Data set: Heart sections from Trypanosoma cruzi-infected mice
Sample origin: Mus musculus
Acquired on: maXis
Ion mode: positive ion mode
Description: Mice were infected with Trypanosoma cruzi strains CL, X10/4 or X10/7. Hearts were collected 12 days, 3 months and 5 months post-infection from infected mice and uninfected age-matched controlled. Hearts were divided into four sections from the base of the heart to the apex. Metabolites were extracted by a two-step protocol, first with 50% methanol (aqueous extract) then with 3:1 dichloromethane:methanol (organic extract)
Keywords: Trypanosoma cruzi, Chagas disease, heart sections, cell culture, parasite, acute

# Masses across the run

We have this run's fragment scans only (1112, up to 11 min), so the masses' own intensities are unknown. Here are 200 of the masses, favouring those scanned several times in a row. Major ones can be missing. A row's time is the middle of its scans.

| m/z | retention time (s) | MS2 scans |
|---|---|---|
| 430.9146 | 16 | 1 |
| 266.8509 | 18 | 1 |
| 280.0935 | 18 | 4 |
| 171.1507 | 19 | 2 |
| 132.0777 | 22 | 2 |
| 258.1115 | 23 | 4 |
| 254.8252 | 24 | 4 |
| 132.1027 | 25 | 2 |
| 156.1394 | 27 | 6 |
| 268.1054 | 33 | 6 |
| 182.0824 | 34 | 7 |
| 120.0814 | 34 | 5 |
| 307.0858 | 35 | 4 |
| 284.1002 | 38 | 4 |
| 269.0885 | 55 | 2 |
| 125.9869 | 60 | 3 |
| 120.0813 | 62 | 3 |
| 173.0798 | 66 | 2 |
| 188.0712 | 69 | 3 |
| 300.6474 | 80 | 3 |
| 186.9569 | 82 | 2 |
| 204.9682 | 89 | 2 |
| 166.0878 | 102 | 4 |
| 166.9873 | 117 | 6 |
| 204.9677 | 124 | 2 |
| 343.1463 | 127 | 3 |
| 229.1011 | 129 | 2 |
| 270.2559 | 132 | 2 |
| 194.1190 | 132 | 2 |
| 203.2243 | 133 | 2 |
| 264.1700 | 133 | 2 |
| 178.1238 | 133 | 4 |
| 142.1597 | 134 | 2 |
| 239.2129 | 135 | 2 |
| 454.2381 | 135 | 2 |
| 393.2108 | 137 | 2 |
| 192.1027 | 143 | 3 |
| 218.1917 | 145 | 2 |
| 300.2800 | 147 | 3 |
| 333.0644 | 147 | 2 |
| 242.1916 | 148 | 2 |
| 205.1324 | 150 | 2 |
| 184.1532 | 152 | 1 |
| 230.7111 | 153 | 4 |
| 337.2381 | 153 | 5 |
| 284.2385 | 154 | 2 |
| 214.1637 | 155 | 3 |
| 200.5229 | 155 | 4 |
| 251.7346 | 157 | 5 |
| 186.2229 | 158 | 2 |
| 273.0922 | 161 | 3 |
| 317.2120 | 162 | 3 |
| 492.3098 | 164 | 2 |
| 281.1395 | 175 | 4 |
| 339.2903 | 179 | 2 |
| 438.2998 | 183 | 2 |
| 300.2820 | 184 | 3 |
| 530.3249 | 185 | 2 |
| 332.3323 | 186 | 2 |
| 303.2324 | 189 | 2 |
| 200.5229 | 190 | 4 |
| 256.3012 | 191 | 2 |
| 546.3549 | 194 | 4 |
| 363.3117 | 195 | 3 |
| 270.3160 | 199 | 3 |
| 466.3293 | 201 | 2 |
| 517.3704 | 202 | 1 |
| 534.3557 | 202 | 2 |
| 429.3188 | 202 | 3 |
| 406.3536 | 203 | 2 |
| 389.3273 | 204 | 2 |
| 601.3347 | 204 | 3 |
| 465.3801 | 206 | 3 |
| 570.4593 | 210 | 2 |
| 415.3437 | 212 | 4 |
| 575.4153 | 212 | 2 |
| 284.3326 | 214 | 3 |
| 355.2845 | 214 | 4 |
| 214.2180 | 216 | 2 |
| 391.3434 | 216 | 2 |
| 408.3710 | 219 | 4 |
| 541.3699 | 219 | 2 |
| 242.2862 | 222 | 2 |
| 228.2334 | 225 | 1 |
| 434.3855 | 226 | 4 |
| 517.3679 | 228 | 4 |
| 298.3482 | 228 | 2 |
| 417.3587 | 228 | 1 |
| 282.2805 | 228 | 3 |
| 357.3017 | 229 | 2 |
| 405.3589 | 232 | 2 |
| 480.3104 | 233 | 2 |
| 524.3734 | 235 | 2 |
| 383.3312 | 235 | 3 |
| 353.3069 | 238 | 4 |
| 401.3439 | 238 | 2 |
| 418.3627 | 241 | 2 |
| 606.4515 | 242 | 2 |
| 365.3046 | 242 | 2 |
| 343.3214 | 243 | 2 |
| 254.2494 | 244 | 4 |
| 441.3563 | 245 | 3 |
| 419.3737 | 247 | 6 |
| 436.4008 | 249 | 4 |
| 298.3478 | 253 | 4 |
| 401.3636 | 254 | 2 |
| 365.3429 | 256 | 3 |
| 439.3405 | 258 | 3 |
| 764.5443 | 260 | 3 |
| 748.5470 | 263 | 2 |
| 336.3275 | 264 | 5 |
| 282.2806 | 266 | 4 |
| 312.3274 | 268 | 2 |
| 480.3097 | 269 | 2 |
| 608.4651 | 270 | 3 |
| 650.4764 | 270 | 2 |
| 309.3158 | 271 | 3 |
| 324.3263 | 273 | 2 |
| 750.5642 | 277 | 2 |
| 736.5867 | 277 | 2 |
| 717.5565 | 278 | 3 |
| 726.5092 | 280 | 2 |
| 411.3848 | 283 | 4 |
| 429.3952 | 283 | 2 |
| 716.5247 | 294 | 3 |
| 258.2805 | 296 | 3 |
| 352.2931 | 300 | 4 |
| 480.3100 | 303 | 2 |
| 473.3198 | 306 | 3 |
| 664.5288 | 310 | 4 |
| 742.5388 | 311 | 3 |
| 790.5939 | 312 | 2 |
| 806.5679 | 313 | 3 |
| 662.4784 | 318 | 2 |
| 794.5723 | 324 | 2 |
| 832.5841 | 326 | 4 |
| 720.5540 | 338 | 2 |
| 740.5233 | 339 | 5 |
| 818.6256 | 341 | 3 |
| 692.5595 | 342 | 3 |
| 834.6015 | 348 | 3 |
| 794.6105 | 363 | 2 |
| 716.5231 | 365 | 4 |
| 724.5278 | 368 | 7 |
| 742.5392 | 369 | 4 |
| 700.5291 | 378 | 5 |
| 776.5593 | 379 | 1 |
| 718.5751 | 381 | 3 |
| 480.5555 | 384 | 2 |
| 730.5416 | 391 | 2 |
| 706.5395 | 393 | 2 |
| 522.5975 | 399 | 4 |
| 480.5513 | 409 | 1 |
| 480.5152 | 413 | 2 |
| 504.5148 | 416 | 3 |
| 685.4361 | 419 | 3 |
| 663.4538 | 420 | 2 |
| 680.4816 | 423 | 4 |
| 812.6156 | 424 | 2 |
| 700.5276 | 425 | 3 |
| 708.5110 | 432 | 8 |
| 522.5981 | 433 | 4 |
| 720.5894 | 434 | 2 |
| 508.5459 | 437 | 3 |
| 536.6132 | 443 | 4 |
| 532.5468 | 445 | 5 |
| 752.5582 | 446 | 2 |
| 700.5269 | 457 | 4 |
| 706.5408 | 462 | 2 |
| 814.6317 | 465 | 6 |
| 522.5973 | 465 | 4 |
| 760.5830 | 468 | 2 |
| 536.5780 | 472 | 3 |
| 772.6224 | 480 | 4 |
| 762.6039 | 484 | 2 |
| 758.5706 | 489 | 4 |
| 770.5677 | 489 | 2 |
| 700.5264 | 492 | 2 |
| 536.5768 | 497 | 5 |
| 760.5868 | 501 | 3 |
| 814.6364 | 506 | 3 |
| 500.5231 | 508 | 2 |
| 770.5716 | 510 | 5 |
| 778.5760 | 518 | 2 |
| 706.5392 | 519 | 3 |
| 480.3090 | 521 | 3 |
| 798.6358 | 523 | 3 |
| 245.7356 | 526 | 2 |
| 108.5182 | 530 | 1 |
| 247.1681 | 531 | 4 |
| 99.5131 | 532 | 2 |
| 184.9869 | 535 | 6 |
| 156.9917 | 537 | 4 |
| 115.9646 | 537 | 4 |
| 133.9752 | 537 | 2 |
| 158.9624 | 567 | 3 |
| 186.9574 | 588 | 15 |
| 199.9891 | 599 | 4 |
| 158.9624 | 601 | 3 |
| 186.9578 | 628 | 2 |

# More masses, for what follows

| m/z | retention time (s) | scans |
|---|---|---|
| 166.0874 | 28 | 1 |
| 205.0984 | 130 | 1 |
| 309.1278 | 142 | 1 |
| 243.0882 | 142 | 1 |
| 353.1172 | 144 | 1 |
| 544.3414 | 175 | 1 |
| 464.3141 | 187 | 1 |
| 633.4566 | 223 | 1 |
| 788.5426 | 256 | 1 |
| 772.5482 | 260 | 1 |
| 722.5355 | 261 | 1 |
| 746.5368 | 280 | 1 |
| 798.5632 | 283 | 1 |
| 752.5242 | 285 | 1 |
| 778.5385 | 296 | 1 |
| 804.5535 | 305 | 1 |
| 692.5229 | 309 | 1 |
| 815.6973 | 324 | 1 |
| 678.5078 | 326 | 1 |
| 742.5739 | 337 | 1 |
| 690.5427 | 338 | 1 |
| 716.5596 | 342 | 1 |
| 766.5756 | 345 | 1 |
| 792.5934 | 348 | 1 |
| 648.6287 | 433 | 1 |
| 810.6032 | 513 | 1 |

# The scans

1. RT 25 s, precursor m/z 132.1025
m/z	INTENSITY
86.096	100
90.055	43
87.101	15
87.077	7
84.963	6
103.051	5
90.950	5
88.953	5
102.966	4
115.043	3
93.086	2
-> [M+H]+ of C6H13NO2; a weak lead is Leucine, CC(C)CC(N)C(=O)O or something close to it. Likely class: Carboxylic acids and derivatives. This scan alone may not settle the call.
Peaks:
86.096 C5H12N+
90.055 C3H8NO2+

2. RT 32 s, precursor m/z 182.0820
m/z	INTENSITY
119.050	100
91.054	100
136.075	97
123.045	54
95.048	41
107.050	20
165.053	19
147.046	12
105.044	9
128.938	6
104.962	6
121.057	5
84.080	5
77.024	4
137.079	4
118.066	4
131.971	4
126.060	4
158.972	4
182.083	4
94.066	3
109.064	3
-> Putatively Tyrosine (C9H11NO3, [M+H]+): NC(Cc1ccc(O)cc1)C(=O)O. Compound class: Organic acids and derivatives > Carboxylic acids and derivatives.
Peaks:
91.054 C7H7+ benzyl/tropylium
107.050 C7H7O+ hydroxybenzyl
109.064 C7H9O+ (piece *Cc1ccc(O)cc1)
118.066 C8H8N+
119.050 C8H7O+
123.045 C7H7O2+
136.075 C8H10NO+ tyrosine immonium
147.046 C9H7O2+
182.083 C9H12NO3+ precursor

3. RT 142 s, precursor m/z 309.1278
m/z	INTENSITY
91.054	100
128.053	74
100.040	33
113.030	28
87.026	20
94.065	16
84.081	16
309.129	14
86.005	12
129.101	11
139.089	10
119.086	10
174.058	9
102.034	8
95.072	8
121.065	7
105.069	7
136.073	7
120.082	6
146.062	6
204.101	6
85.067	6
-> [M+H]+ of C15H20N2O3S, probably benzylpenilloic acid, CC1(C)SC(CNC(=O)Cc2ccccc2)NC1C(=O)O.
Peaks:
84.081 C5H10N+
86.005 C3H4NS+
87.026 C4H7S+
91.054 C7H7+ benzyl/tropylium
94.065 C6H8N+
100.040 C4H6NO2+
102.034 C7H4N+
105.069 C8H9+
119.086 C9H11+
120.082 C8H10N+
121.065 C8H9O+ (piece *C(=O)Cc1ccccc1)
128.053 C6H10NS+
129.101 C6H13N2O+
146.062 C9H8NO+
174.058 C7H12NO2S+ (piece *CC1NC(C(=O)O)C(C)(C)S1)
204.101 C12H14NO2+
309.129 C15H21N2O3S+ precursor
Chance of each structure for C15H20N2O3S [M+H]+:
benzylpenilloic acid, CC1(C)SC(CNC(=O)Cc2ccccc2)NC1C(=O)O 0.73
none of these 0.27

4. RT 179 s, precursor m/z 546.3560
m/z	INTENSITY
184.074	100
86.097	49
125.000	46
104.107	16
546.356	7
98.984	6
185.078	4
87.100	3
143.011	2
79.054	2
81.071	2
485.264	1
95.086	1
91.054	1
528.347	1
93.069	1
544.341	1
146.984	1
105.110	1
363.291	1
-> Level 3: LPC 20:3 | C28H52NO7P | [M+H]+.
Peaks:
86.097 C5H12N+
98.984 H4O4P+
104.107 C5H14NO+
546.356 C28H53NO7P+ precursor

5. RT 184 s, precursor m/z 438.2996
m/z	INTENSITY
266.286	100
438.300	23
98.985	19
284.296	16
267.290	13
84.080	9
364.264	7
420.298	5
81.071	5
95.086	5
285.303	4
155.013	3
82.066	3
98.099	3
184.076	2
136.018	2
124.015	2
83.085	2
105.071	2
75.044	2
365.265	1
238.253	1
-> C21H44NO6P, [M+H]+: LPE O-16:1 or an isomer (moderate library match). Belongs to ether lysophosphatidylethanolamine.
Peaks:
81.071 C6H9+
84.080 C5H10N+
98.985 H4O4P+
266.286 C18H36N+
284.296 C18H38NO+
438.300 C21H45NO6P+ precursor

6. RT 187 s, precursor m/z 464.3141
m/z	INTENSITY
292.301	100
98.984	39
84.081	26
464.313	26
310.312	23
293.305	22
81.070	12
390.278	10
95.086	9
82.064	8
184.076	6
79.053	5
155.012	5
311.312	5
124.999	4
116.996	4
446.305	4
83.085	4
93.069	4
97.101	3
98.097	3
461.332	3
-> Tentative: LPE O-18:2 (C23H46NO6P, [M+H]+). Double-bond position and branching are not determined. Class: ether lysophosphatidylethanolamine.
Peaks:
79.053 C6H7+
81.070 C6H9+
82.064 C5H8N+
83.085 C6H11+
84.081 C5H10N+
93.069 C7H9+
95.086 C7H11+
97.101 C7H13+
98.984 H4O4P+
292.301 C20H38N+
310.312 C20H40NO+
390.278 C20H41NO4P+
464.313 C23H47NO6P+ precursor

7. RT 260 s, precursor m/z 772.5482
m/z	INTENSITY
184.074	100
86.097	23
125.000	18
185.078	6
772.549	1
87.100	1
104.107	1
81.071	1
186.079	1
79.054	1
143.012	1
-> Likely the lipid PC 34:3;O (C42H78NO9P, [M+H]+).
Peaks:
86.097 C5H12N+
772.549 C42H79NO9P+ precursor

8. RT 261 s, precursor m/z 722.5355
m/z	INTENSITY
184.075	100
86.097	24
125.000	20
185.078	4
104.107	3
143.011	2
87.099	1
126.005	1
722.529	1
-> Tentatively the lipid PC 30:0;O (C38H76NO9P, [M+H]+).
Peaks:
86.097 C5H12N+
722.529 C38H77NO9P+ precursor

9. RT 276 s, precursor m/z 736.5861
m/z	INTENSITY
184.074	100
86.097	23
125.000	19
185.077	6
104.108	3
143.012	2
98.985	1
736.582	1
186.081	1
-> Tentatively the lipid PC O-32:0;O (C40H82NO8P, [M+H]+).
Peaks:
86.097 C5H12N+
736.582 C40H83NO8P+ precursor

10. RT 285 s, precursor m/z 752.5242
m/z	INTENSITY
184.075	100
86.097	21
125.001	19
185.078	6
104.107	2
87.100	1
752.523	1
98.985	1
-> [M+H]+ of PC 34:5, C42H74NO8P (rule-based lipid annotation).
Peaks:
86.097 C5H12N+
752.523 C42H75NO8P+ precursor

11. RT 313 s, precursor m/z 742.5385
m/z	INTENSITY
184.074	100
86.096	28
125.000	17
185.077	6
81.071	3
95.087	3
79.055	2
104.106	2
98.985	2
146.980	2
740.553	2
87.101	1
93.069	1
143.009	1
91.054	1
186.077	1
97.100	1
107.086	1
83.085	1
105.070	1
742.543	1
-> Lipid PE 36:3 (C41H76NO8P, [M+H]+); chains and positions are not fixed.
Peaks:
86.096 C5H12N+
742.543 C41H77NO8P+ precursor

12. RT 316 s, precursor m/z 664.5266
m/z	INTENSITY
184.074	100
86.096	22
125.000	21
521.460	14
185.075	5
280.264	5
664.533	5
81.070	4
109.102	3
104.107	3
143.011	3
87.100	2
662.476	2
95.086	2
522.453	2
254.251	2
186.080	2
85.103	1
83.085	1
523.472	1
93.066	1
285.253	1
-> [M+H]+ of PC O-28:0, C36H74NO7P (rule-based lipid annotation).
Peaks:
81.070 C6H9+
86.096 C5H12N+
280.264 C18H34NO+
521.460 C33H61O4+
664.533 C36H75NO7P+ precursor

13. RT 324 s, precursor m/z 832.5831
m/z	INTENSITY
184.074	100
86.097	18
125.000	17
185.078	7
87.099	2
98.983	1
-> Fragments are those of a phosphatidylcholine. Mass fits PC 40:7, C48H82NO8P, as [M+H]+.
Peaks:
86.097 C5H12N+

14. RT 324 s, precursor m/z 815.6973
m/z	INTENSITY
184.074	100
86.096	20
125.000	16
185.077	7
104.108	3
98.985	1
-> SM 42:1;O2, C47H95N2O6P, [M+H]+; sphingomyelin by its class-specific fragments.
Peaks:
86.096 C5H12N+

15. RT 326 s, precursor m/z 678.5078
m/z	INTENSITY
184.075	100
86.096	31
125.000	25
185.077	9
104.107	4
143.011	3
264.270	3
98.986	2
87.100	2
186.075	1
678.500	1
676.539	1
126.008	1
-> PC 28:0, C36H72NO8P, [M+H]+; phosphatidylcholine by its class-specific fragments.
Peaks:
86.096 C5H12N+
104.107 C5H14NO+

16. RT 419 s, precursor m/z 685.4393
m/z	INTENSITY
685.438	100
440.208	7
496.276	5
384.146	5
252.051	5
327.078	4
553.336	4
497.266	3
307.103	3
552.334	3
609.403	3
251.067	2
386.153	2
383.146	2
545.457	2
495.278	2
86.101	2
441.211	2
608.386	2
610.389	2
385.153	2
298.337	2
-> [M+Na]+ of C42H63O4P, probably Tris(2,4-di-tert-butylphenyl)phosphate, CC(C)(C)c1ccc(OP(=O)(Oc2ccc(C(C)(C)C)cc2C(C)(C)C)Oc2ccc(C(C)(C)C)cc2C(C)(C)C)c(C(C)(C)C)c1. Likely class: Organic phosphoric acids and derivatives. This ion alone may not settle the call.
Peaks:
385.153 C20H27NaO4P+
685.438 C42H63NaO4P+ precursor

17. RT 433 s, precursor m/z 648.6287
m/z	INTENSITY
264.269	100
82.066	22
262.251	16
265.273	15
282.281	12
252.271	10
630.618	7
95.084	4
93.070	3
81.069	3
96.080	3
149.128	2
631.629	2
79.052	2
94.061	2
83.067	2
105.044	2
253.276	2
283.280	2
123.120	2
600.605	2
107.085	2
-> Lipid: Cer 18:1;O2/24:1 (C42H81NO3, [M+H]+).
Peaks:
82.066 C5H8N+
252.271 C17H34N+
262.251 C18H32N+
264.269 C18H34N+
282.281 C18H36NO+
630.618 C42H80NO2+

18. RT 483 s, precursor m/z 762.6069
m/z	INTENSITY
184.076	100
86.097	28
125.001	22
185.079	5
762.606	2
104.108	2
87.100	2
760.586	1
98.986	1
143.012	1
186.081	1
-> Lipid PC 34:0 (C42H84NO8P, [M+H]+); chains and positions are not fixed.
Peaks:
86.097 C5H12N+
762.606 C42H85NO8P+ precursor

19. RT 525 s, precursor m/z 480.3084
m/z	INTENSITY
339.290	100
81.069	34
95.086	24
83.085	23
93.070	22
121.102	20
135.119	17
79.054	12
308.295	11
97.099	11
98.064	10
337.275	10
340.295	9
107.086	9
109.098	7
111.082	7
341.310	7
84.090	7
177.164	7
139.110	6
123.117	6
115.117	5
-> Fragments are those of a lysophosphatidylethanolamine. Mass fits LPE 18:1, C23H46NO7P, as [M+H]+.
Peaks:
79.054 C6H7+
81.069 C6H9+
83.085 C6H11+
93.070 C7H9+
95.086 C7H11+
107.086 C8H11+
111.082 C7H11O+
121.102 C9H13+
123.117 C9H15+
177.164 C13H21+
308.295 C20H38NO+
337.275 C21H37O3+
339.290 C21H39O3+

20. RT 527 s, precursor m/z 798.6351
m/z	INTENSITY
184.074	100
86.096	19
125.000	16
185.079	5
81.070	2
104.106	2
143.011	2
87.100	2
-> Lipid: PC O-38:3 (C46H88NO7P, [M+H]+).
Peaks:
86.096 C5H12N+

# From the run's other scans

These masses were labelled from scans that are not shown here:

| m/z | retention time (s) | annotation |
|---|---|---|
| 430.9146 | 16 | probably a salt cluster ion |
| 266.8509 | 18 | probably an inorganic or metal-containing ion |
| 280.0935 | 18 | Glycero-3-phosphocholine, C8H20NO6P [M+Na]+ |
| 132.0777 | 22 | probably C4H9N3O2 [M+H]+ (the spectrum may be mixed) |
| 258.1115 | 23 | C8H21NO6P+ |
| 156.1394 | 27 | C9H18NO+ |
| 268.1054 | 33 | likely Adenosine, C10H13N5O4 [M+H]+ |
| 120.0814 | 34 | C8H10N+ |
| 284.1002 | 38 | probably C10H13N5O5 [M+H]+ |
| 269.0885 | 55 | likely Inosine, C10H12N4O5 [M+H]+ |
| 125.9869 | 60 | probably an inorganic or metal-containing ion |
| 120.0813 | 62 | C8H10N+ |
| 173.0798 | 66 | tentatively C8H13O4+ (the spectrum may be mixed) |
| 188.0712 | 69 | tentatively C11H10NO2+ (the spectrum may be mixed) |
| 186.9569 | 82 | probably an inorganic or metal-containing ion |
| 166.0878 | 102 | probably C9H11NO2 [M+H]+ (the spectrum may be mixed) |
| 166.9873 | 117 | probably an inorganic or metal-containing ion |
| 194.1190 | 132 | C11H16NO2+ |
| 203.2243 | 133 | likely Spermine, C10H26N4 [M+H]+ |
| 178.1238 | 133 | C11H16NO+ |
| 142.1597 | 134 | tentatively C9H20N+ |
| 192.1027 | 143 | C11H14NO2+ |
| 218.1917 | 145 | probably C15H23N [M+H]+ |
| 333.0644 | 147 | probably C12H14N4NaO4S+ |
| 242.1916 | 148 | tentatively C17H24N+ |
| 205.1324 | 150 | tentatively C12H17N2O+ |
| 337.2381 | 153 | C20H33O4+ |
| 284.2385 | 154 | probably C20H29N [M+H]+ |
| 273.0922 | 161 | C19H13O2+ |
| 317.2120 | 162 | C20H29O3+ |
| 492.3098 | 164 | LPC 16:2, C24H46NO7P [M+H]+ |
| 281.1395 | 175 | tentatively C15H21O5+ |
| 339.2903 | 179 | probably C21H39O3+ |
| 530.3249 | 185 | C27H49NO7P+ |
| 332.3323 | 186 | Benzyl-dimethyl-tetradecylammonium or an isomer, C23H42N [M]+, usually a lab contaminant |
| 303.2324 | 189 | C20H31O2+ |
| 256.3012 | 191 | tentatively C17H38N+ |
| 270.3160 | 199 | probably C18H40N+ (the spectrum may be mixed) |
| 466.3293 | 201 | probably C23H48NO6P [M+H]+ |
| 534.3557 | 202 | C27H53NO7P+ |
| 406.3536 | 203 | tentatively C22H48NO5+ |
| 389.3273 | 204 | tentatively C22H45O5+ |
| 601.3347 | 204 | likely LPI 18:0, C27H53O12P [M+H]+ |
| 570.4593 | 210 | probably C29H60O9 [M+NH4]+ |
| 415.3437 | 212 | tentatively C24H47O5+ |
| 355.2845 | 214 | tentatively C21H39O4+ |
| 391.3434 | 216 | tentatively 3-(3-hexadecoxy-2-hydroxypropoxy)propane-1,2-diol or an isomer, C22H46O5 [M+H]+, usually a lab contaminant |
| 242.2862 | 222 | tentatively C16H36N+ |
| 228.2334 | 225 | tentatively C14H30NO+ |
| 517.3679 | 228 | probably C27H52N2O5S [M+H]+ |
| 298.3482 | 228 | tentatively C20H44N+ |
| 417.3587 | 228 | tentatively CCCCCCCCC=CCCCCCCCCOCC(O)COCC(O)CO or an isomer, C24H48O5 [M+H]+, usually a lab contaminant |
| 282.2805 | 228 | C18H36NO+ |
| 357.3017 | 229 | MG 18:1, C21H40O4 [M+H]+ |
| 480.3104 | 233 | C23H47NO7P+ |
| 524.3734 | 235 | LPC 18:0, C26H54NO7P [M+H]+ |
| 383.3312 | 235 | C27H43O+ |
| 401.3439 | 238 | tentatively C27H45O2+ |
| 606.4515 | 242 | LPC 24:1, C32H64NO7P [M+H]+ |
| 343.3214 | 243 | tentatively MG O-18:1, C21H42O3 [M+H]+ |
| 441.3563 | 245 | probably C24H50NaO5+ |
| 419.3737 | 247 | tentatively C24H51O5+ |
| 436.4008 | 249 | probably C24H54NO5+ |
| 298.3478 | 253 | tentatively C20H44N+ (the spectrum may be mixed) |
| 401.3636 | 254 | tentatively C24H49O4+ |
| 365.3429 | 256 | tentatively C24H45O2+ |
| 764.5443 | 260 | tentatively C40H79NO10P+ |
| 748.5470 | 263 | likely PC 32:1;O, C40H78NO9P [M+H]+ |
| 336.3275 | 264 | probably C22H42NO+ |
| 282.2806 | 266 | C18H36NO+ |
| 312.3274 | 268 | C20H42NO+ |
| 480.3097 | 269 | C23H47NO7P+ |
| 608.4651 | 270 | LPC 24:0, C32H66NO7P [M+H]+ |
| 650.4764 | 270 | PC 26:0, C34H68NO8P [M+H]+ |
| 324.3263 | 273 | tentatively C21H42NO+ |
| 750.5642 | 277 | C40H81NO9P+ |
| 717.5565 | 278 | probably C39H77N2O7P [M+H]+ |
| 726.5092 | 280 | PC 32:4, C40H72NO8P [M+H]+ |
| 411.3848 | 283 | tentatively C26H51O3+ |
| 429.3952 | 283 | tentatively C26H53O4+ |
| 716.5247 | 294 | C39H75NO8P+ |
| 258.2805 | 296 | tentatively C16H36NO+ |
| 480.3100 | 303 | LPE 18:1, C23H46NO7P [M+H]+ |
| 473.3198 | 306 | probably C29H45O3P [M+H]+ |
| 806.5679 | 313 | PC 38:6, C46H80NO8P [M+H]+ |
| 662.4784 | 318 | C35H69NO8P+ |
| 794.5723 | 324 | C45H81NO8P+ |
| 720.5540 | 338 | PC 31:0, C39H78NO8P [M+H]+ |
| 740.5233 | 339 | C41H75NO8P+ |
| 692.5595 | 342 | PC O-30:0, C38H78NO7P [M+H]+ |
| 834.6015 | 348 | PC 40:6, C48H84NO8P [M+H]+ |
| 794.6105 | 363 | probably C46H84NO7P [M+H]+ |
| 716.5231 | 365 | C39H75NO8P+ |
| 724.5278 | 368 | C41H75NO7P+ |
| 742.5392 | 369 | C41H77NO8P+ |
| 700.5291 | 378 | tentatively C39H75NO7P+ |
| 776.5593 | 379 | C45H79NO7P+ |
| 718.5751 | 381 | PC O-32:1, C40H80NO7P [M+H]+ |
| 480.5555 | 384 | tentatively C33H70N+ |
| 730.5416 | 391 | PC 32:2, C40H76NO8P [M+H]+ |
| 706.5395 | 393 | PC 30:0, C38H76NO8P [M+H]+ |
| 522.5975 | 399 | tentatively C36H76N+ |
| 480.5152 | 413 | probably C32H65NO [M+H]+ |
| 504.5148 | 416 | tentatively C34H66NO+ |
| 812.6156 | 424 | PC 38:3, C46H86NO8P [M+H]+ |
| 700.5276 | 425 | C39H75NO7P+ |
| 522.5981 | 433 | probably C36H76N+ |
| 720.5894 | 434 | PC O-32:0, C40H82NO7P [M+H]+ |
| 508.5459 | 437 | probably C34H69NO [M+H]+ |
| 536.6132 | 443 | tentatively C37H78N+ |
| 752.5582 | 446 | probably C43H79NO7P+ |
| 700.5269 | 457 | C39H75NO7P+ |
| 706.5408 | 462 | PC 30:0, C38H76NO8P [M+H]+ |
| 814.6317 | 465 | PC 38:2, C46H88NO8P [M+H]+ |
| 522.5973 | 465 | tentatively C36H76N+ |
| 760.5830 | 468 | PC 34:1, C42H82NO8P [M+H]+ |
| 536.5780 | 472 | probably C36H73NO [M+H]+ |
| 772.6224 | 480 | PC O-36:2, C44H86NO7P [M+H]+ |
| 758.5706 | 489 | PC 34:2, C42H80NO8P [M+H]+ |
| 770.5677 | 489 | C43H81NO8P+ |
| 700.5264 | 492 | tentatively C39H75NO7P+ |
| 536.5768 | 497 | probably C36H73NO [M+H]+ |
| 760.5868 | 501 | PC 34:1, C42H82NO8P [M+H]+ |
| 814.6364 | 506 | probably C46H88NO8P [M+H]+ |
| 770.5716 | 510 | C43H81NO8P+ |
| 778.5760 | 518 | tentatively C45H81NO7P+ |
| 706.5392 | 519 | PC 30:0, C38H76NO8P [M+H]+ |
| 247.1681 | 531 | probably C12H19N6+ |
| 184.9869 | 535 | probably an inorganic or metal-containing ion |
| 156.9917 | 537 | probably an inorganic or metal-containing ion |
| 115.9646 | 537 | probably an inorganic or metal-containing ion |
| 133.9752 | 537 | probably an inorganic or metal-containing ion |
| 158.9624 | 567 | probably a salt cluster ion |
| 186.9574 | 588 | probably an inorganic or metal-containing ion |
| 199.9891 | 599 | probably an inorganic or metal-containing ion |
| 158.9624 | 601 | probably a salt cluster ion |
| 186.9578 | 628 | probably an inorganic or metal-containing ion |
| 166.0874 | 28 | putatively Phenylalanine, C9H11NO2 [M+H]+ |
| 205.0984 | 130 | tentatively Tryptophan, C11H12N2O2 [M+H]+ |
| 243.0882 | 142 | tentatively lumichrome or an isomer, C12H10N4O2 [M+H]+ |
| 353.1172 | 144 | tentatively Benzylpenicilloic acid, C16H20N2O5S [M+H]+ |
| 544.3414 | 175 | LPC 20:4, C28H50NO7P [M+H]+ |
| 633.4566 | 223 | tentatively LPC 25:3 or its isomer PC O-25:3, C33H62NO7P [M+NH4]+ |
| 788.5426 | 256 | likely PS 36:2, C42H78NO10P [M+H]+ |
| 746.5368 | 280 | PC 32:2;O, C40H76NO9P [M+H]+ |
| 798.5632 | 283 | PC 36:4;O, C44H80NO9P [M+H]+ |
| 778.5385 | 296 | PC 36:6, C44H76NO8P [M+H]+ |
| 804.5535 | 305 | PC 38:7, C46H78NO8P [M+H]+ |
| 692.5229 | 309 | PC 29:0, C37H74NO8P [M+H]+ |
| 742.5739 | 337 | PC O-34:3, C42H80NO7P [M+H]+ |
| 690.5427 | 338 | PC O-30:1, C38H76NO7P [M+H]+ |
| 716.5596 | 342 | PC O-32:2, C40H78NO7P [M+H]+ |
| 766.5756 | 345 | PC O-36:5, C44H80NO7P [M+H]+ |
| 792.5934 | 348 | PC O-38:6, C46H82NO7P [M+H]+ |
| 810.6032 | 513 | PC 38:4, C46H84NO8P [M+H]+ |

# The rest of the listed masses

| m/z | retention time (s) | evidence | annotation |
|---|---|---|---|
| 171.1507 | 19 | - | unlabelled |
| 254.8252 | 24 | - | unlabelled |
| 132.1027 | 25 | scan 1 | tentatively Leucine or an isomer, C6H13NO2 [M+H]+ |
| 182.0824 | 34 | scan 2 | putatively Tyrosine, C9H11NO3 [M+H]+ |
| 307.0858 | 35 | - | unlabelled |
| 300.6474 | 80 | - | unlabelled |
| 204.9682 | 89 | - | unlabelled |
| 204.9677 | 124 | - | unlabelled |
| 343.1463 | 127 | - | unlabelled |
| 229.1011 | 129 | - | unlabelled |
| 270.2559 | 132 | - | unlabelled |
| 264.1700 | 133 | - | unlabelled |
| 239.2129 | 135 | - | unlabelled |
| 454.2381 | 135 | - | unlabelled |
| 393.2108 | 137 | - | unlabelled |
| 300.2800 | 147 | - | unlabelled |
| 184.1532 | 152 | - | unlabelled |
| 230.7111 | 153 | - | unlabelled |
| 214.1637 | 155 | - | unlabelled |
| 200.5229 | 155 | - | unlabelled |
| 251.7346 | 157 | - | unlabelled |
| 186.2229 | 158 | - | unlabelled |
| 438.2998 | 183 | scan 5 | tentatively LPE O-16:1 or an isomer, C21H44NO6P [M+H]+ |
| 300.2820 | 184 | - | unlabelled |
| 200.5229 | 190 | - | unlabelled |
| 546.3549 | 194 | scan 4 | LPC 20:3, C28H52NO7P [M+H]+ |
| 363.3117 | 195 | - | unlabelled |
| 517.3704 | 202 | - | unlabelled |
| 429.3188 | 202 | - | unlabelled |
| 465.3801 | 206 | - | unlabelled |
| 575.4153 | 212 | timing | probably [M+Na]+ of the molecule that gives 570.4593 (C29H60O9) |
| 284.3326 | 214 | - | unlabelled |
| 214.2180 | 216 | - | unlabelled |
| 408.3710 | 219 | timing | probably [M+NH4]+ of the molecule that gives 391.3434 (C22H46O5), usually a lab contaminant |
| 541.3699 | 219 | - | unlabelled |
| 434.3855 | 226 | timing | probably [M+NH4]+ of the molecule that gives 417.3587 (tentatively CCCCCCCCC=CCCCCCCCCOCC(O)COCC(O)CO or an isomer), usually a lab contaminant |
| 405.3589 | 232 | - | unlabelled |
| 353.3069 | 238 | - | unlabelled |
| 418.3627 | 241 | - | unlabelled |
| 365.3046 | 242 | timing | probably [M+Na]+ of the molecule that gives 343.3214 (tentatively MG O-18:1) |
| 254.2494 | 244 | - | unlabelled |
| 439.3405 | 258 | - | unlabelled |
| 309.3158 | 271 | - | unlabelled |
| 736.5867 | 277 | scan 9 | tentatively PC O-32:0;O, C40H82NO8P [M+H]+ |
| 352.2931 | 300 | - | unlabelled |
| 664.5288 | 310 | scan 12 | PC O-28:0, C36H74NO7P [M+H]+ |
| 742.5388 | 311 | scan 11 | PE 36:3, C41H76NO8P [M+H]+ |
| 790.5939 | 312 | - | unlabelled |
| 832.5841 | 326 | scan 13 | PC 40:7, C48H82NO8P [M+H]+ |
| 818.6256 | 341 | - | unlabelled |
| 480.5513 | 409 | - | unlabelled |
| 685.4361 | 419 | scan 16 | likely Tris(2,4-di-tert-butylphenyl)phosphate, C42H63O4P [M+Na]+, usually a lab contaminant |
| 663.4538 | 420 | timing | probably [M+H]+ of the molecule that gives 685.4361 (likely Tris(2,4-di-tert-butylphenyl)phosphate), usually a lab contaminant |
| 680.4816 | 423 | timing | probably [M+NH4]+ of the molecule that gives 685.4361 (likely Tris(2,4-di-tert-butylphenyl)phosphate), usually a lab contaminant |
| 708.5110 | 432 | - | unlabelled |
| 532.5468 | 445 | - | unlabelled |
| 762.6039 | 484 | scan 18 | PC 34:0, C42H84NO8P [M+H]+ |
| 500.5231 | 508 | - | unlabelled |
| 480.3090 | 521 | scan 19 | LPE 18:1, C23H46NO7P [M+H]+ |
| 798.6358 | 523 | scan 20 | PC O-38:3, C46H88NO7P [M+H]+ |
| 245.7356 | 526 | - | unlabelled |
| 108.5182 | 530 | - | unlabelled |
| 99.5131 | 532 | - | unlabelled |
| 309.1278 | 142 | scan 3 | likely benzylpenilloic acid, C15H20N2O3S [M+H]+ |
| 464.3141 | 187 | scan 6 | tentatively LPE O-18:2 or an isomer, C23H46NO6P [M+H]+ |
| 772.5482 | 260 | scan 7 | likely PC 34:3;O, C42H78NO9P [M+H]+ |
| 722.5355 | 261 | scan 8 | tentatively PC 30:0;O, C38H76NO9P [M+H]+ |
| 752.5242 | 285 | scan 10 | PC 34:5, C42H74NO8P [M+H]+ |
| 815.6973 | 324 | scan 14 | SM 42:1;O2, C47H95N2O6P [M+H]+ |
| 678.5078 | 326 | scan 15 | PC 28:0, C36H72NO8P [M+H]+ |
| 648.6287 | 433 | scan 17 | Cer 18:1;O2/24:1, C42H81NO3 [M+H]+ |

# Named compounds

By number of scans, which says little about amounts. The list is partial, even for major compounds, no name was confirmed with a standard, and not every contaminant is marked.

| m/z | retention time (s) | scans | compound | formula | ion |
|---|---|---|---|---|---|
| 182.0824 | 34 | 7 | putatively Tyrosine | C9H11NO3 | [M+H]+ |
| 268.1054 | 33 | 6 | likely Adenosine | C10H13N5O4 | [M+H]+ |
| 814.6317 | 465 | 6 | PC 38:2 | C46H88NO8P | [M+H]+ |
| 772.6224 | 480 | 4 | PC O-36:2 | C44H86NO7P | [M+H]+ |
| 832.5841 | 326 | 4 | PC 40:7 | C48H82NO8P | [M+H]+ |
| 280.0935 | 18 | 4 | Glycero-3-phosphocholine | C8H20NO6P | [M+Na]+ |
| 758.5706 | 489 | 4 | PC 34:2 | C42H80NO8P | [M+H]+ |
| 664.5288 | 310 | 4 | PC O-28:0 | C36H74NO7P | [M+H]+ |
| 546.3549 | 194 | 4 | LPC 20:3 | C28H52NO7P | [M+H]+ |
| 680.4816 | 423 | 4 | likely Tris(2,4-di-tert-butylphenyl)phosphate, usually a lab contaminant | C42H63O4P | probably [M+NH4]+ |
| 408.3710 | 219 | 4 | tentatively 3-(3-hexadecoxy-2-hydroxypropoxy)propane-1,2-diol or an isomer, usually a lab contaminant | C22H46O5 | probably [M+NH4]+ |
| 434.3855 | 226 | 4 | tentatively CCCCCCCCC=CCCCCCCCCOCC(O)COCC(O)CO or an isomer, usually a lab contaminant | C24H48O5 | probably [M+NH4]+ |
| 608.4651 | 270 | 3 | LPC 24:0 | C32H66NO7P | [M+H]+ |
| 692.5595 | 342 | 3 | PC O-30:0 | C38H78NO7P | [M+H]+ |
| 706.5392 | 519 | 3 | PC 30:0 | C38H76NO8P | [M+H]+ |
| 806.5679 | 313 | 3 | PC 38:6 | C46H80NO8P | [M+H]+ |
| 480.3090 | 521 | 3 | LPE 18:1 | C23H46NO7P | [M+H]+ |
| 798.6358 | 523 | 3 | PC O-38:3 | C46H88NO7P | [M+H]+ |
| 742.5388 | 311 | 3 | PE 36:3 | C41H76NO8P | [M+H]+ |
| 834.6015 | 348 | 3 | PC 40:6 | C48H84NO8P | [M+H]+ |
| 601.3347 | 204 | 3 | likely LPI 18:0 | C27H53O12P | [M+H]+ |
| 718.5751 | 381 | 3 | PC O-32:1 | C40H80NO7P | [M+H]+ |
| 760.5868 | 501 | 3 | PC 34:1 | C42H82NO8P | [M+H]+ |
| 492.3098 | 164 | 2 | LPC 16:2 | C24H46NO7P | [M+H]+ |
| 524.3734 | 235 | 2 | LPC 18:0 | C26H54NO7P | [M+H]+ |
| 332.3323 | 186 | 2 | Benzyl-dimethyl-tetradecylammonium or an isomer, usually a lab contaminant | C23H42N | [M]+ |
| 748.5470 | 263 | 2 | likely PC 32:1;O | C40H78NO9P | [M+H]+ |
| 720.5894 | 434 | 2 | PC O-32:0 | C40H82NO7P | [M+H]+ |
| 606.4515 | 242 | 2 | LPC 24:1 | C32H64NO7P | [M+H]+ |
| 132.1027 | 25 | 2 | tentatively Leucine or an isomer | C6H13NO2 | [M+H]+ |
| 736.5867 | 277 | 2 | tentatively PC O-32:0;O | C40H82NO8P | [M+H]+ |
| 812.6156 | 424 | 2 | PC 38:3 | C46H86NO8P | [M+H]+ |
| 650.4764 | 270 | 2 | PC 26:0 | C34H68NO8P | [M+H]+ |
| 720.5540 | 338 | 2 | PC 31:0 | C39H78NO8P | [M+H]+ |
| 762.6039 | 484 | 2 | PC 34:0 | C42H84NO8P | [M+H]+ |
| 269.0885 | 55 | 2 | likely Inosine | C10H12N4O5 | [M+H]+ |
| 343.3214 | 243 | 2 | tentatively MG O-18:1 | C21H42O3 | [M+H]+ |
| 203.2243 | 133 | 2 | likely Spermine | C10H26N4 | [M+H]+ |
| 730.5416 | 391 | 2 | PC 32:2 | C40H76NO8P | [M+H]+ |
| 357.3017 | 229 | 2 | MG 18:1 | C21H40O4 | [M+H]+ |
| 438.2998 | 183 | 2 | tentatively LPE O-16:1 or an isomer | C21H44NO6P | [M+H]+ |
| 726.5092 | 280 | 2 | PC 32:4 | C40H72NO8P | [M+H]+ |
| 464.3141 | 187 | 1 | tentatively LPE O-18:2 or an isomer | C23H46NO6P | [M+H]+ |
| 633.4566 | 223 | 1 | tentatively LPC 25:3 or its isomer PC O-25:3 | C33H62NO7P | [M+NH4]+ |
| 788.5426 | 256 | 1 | likely PS 36:2 | C42H78NO10P | [M+H]+ |
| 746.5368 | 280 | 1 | PC 32:2;O | C40H76NO9P | [M+H]+ |
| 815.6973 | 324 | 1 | SM 42:1;O2 | C47H95N2O6P | [M+H]+ |
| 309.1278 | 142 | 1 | likely benzylpenilloic acid | C15H20N2O3S | [M+H]+ |
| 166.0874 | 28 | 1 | putatively Phenylalanine | C9H11NO2 | [M+H]+ |
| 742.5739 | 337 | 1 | PC O-34:3 | C42H80NO7P | [M+H]+ |
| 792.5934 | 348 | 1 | PC O-38:6 | C46H82NO7P | [M+H]+ |
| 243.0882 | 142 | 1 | tentatively lumichrome or an isomer | C12H10N4O2 | [M+H]+ |
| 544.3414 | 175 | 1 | LPC 20:4 | C28H50NO7P | [M+H]+ |
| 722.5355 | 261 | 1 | tentatively PC 30:0;O | C38H76NO9P | [M+H]+ |
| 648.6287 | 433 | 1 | Cer 18:1;O2/24:1 | C42H81NO3 | [M+H]+ |
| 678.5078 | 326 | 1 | PC 28:0 | C36H72NO8P | [M+H]+ |
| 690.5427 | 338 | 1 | PC O-30:1 | C38H76NO7P | [M+H]+ |
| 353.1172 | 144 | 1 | tentatively Benzylpenicilloic acid | C16H20N2O5S | [M+H]+ |
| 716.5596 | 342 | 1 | PC O-32:2 | C40H78NO7P | [M+H]+ |
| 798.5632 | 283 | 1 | PC 36:4;O | C44H80NO9P | [M+H]+ |
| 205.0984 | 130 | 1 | tentatively Tryptophan | C11H12N2O2 | [M+H]+ |
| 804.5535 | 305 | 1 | PC 38:7 | C46H78NO8P | [M+H]+ |
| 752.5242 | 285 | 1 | PC 34:5 | C42H74NO8P | [M+H]+ |
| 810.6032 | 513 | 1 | PC 38:4 | C46H84NO8P | [M+H]+ |
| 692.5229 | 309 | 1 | PC 29:0 | C37H74NO8P | [M+H]+ |
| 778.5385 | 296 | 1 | PC 36:6 | C44H76NO8P | [M+H]+ |
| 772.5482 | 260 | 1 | likely PC 34:3;O | C42H78NO9P | [M+H]+ |
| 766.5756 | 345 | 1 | PC O-36:5 | C44H80NO7P | [M+H]+ |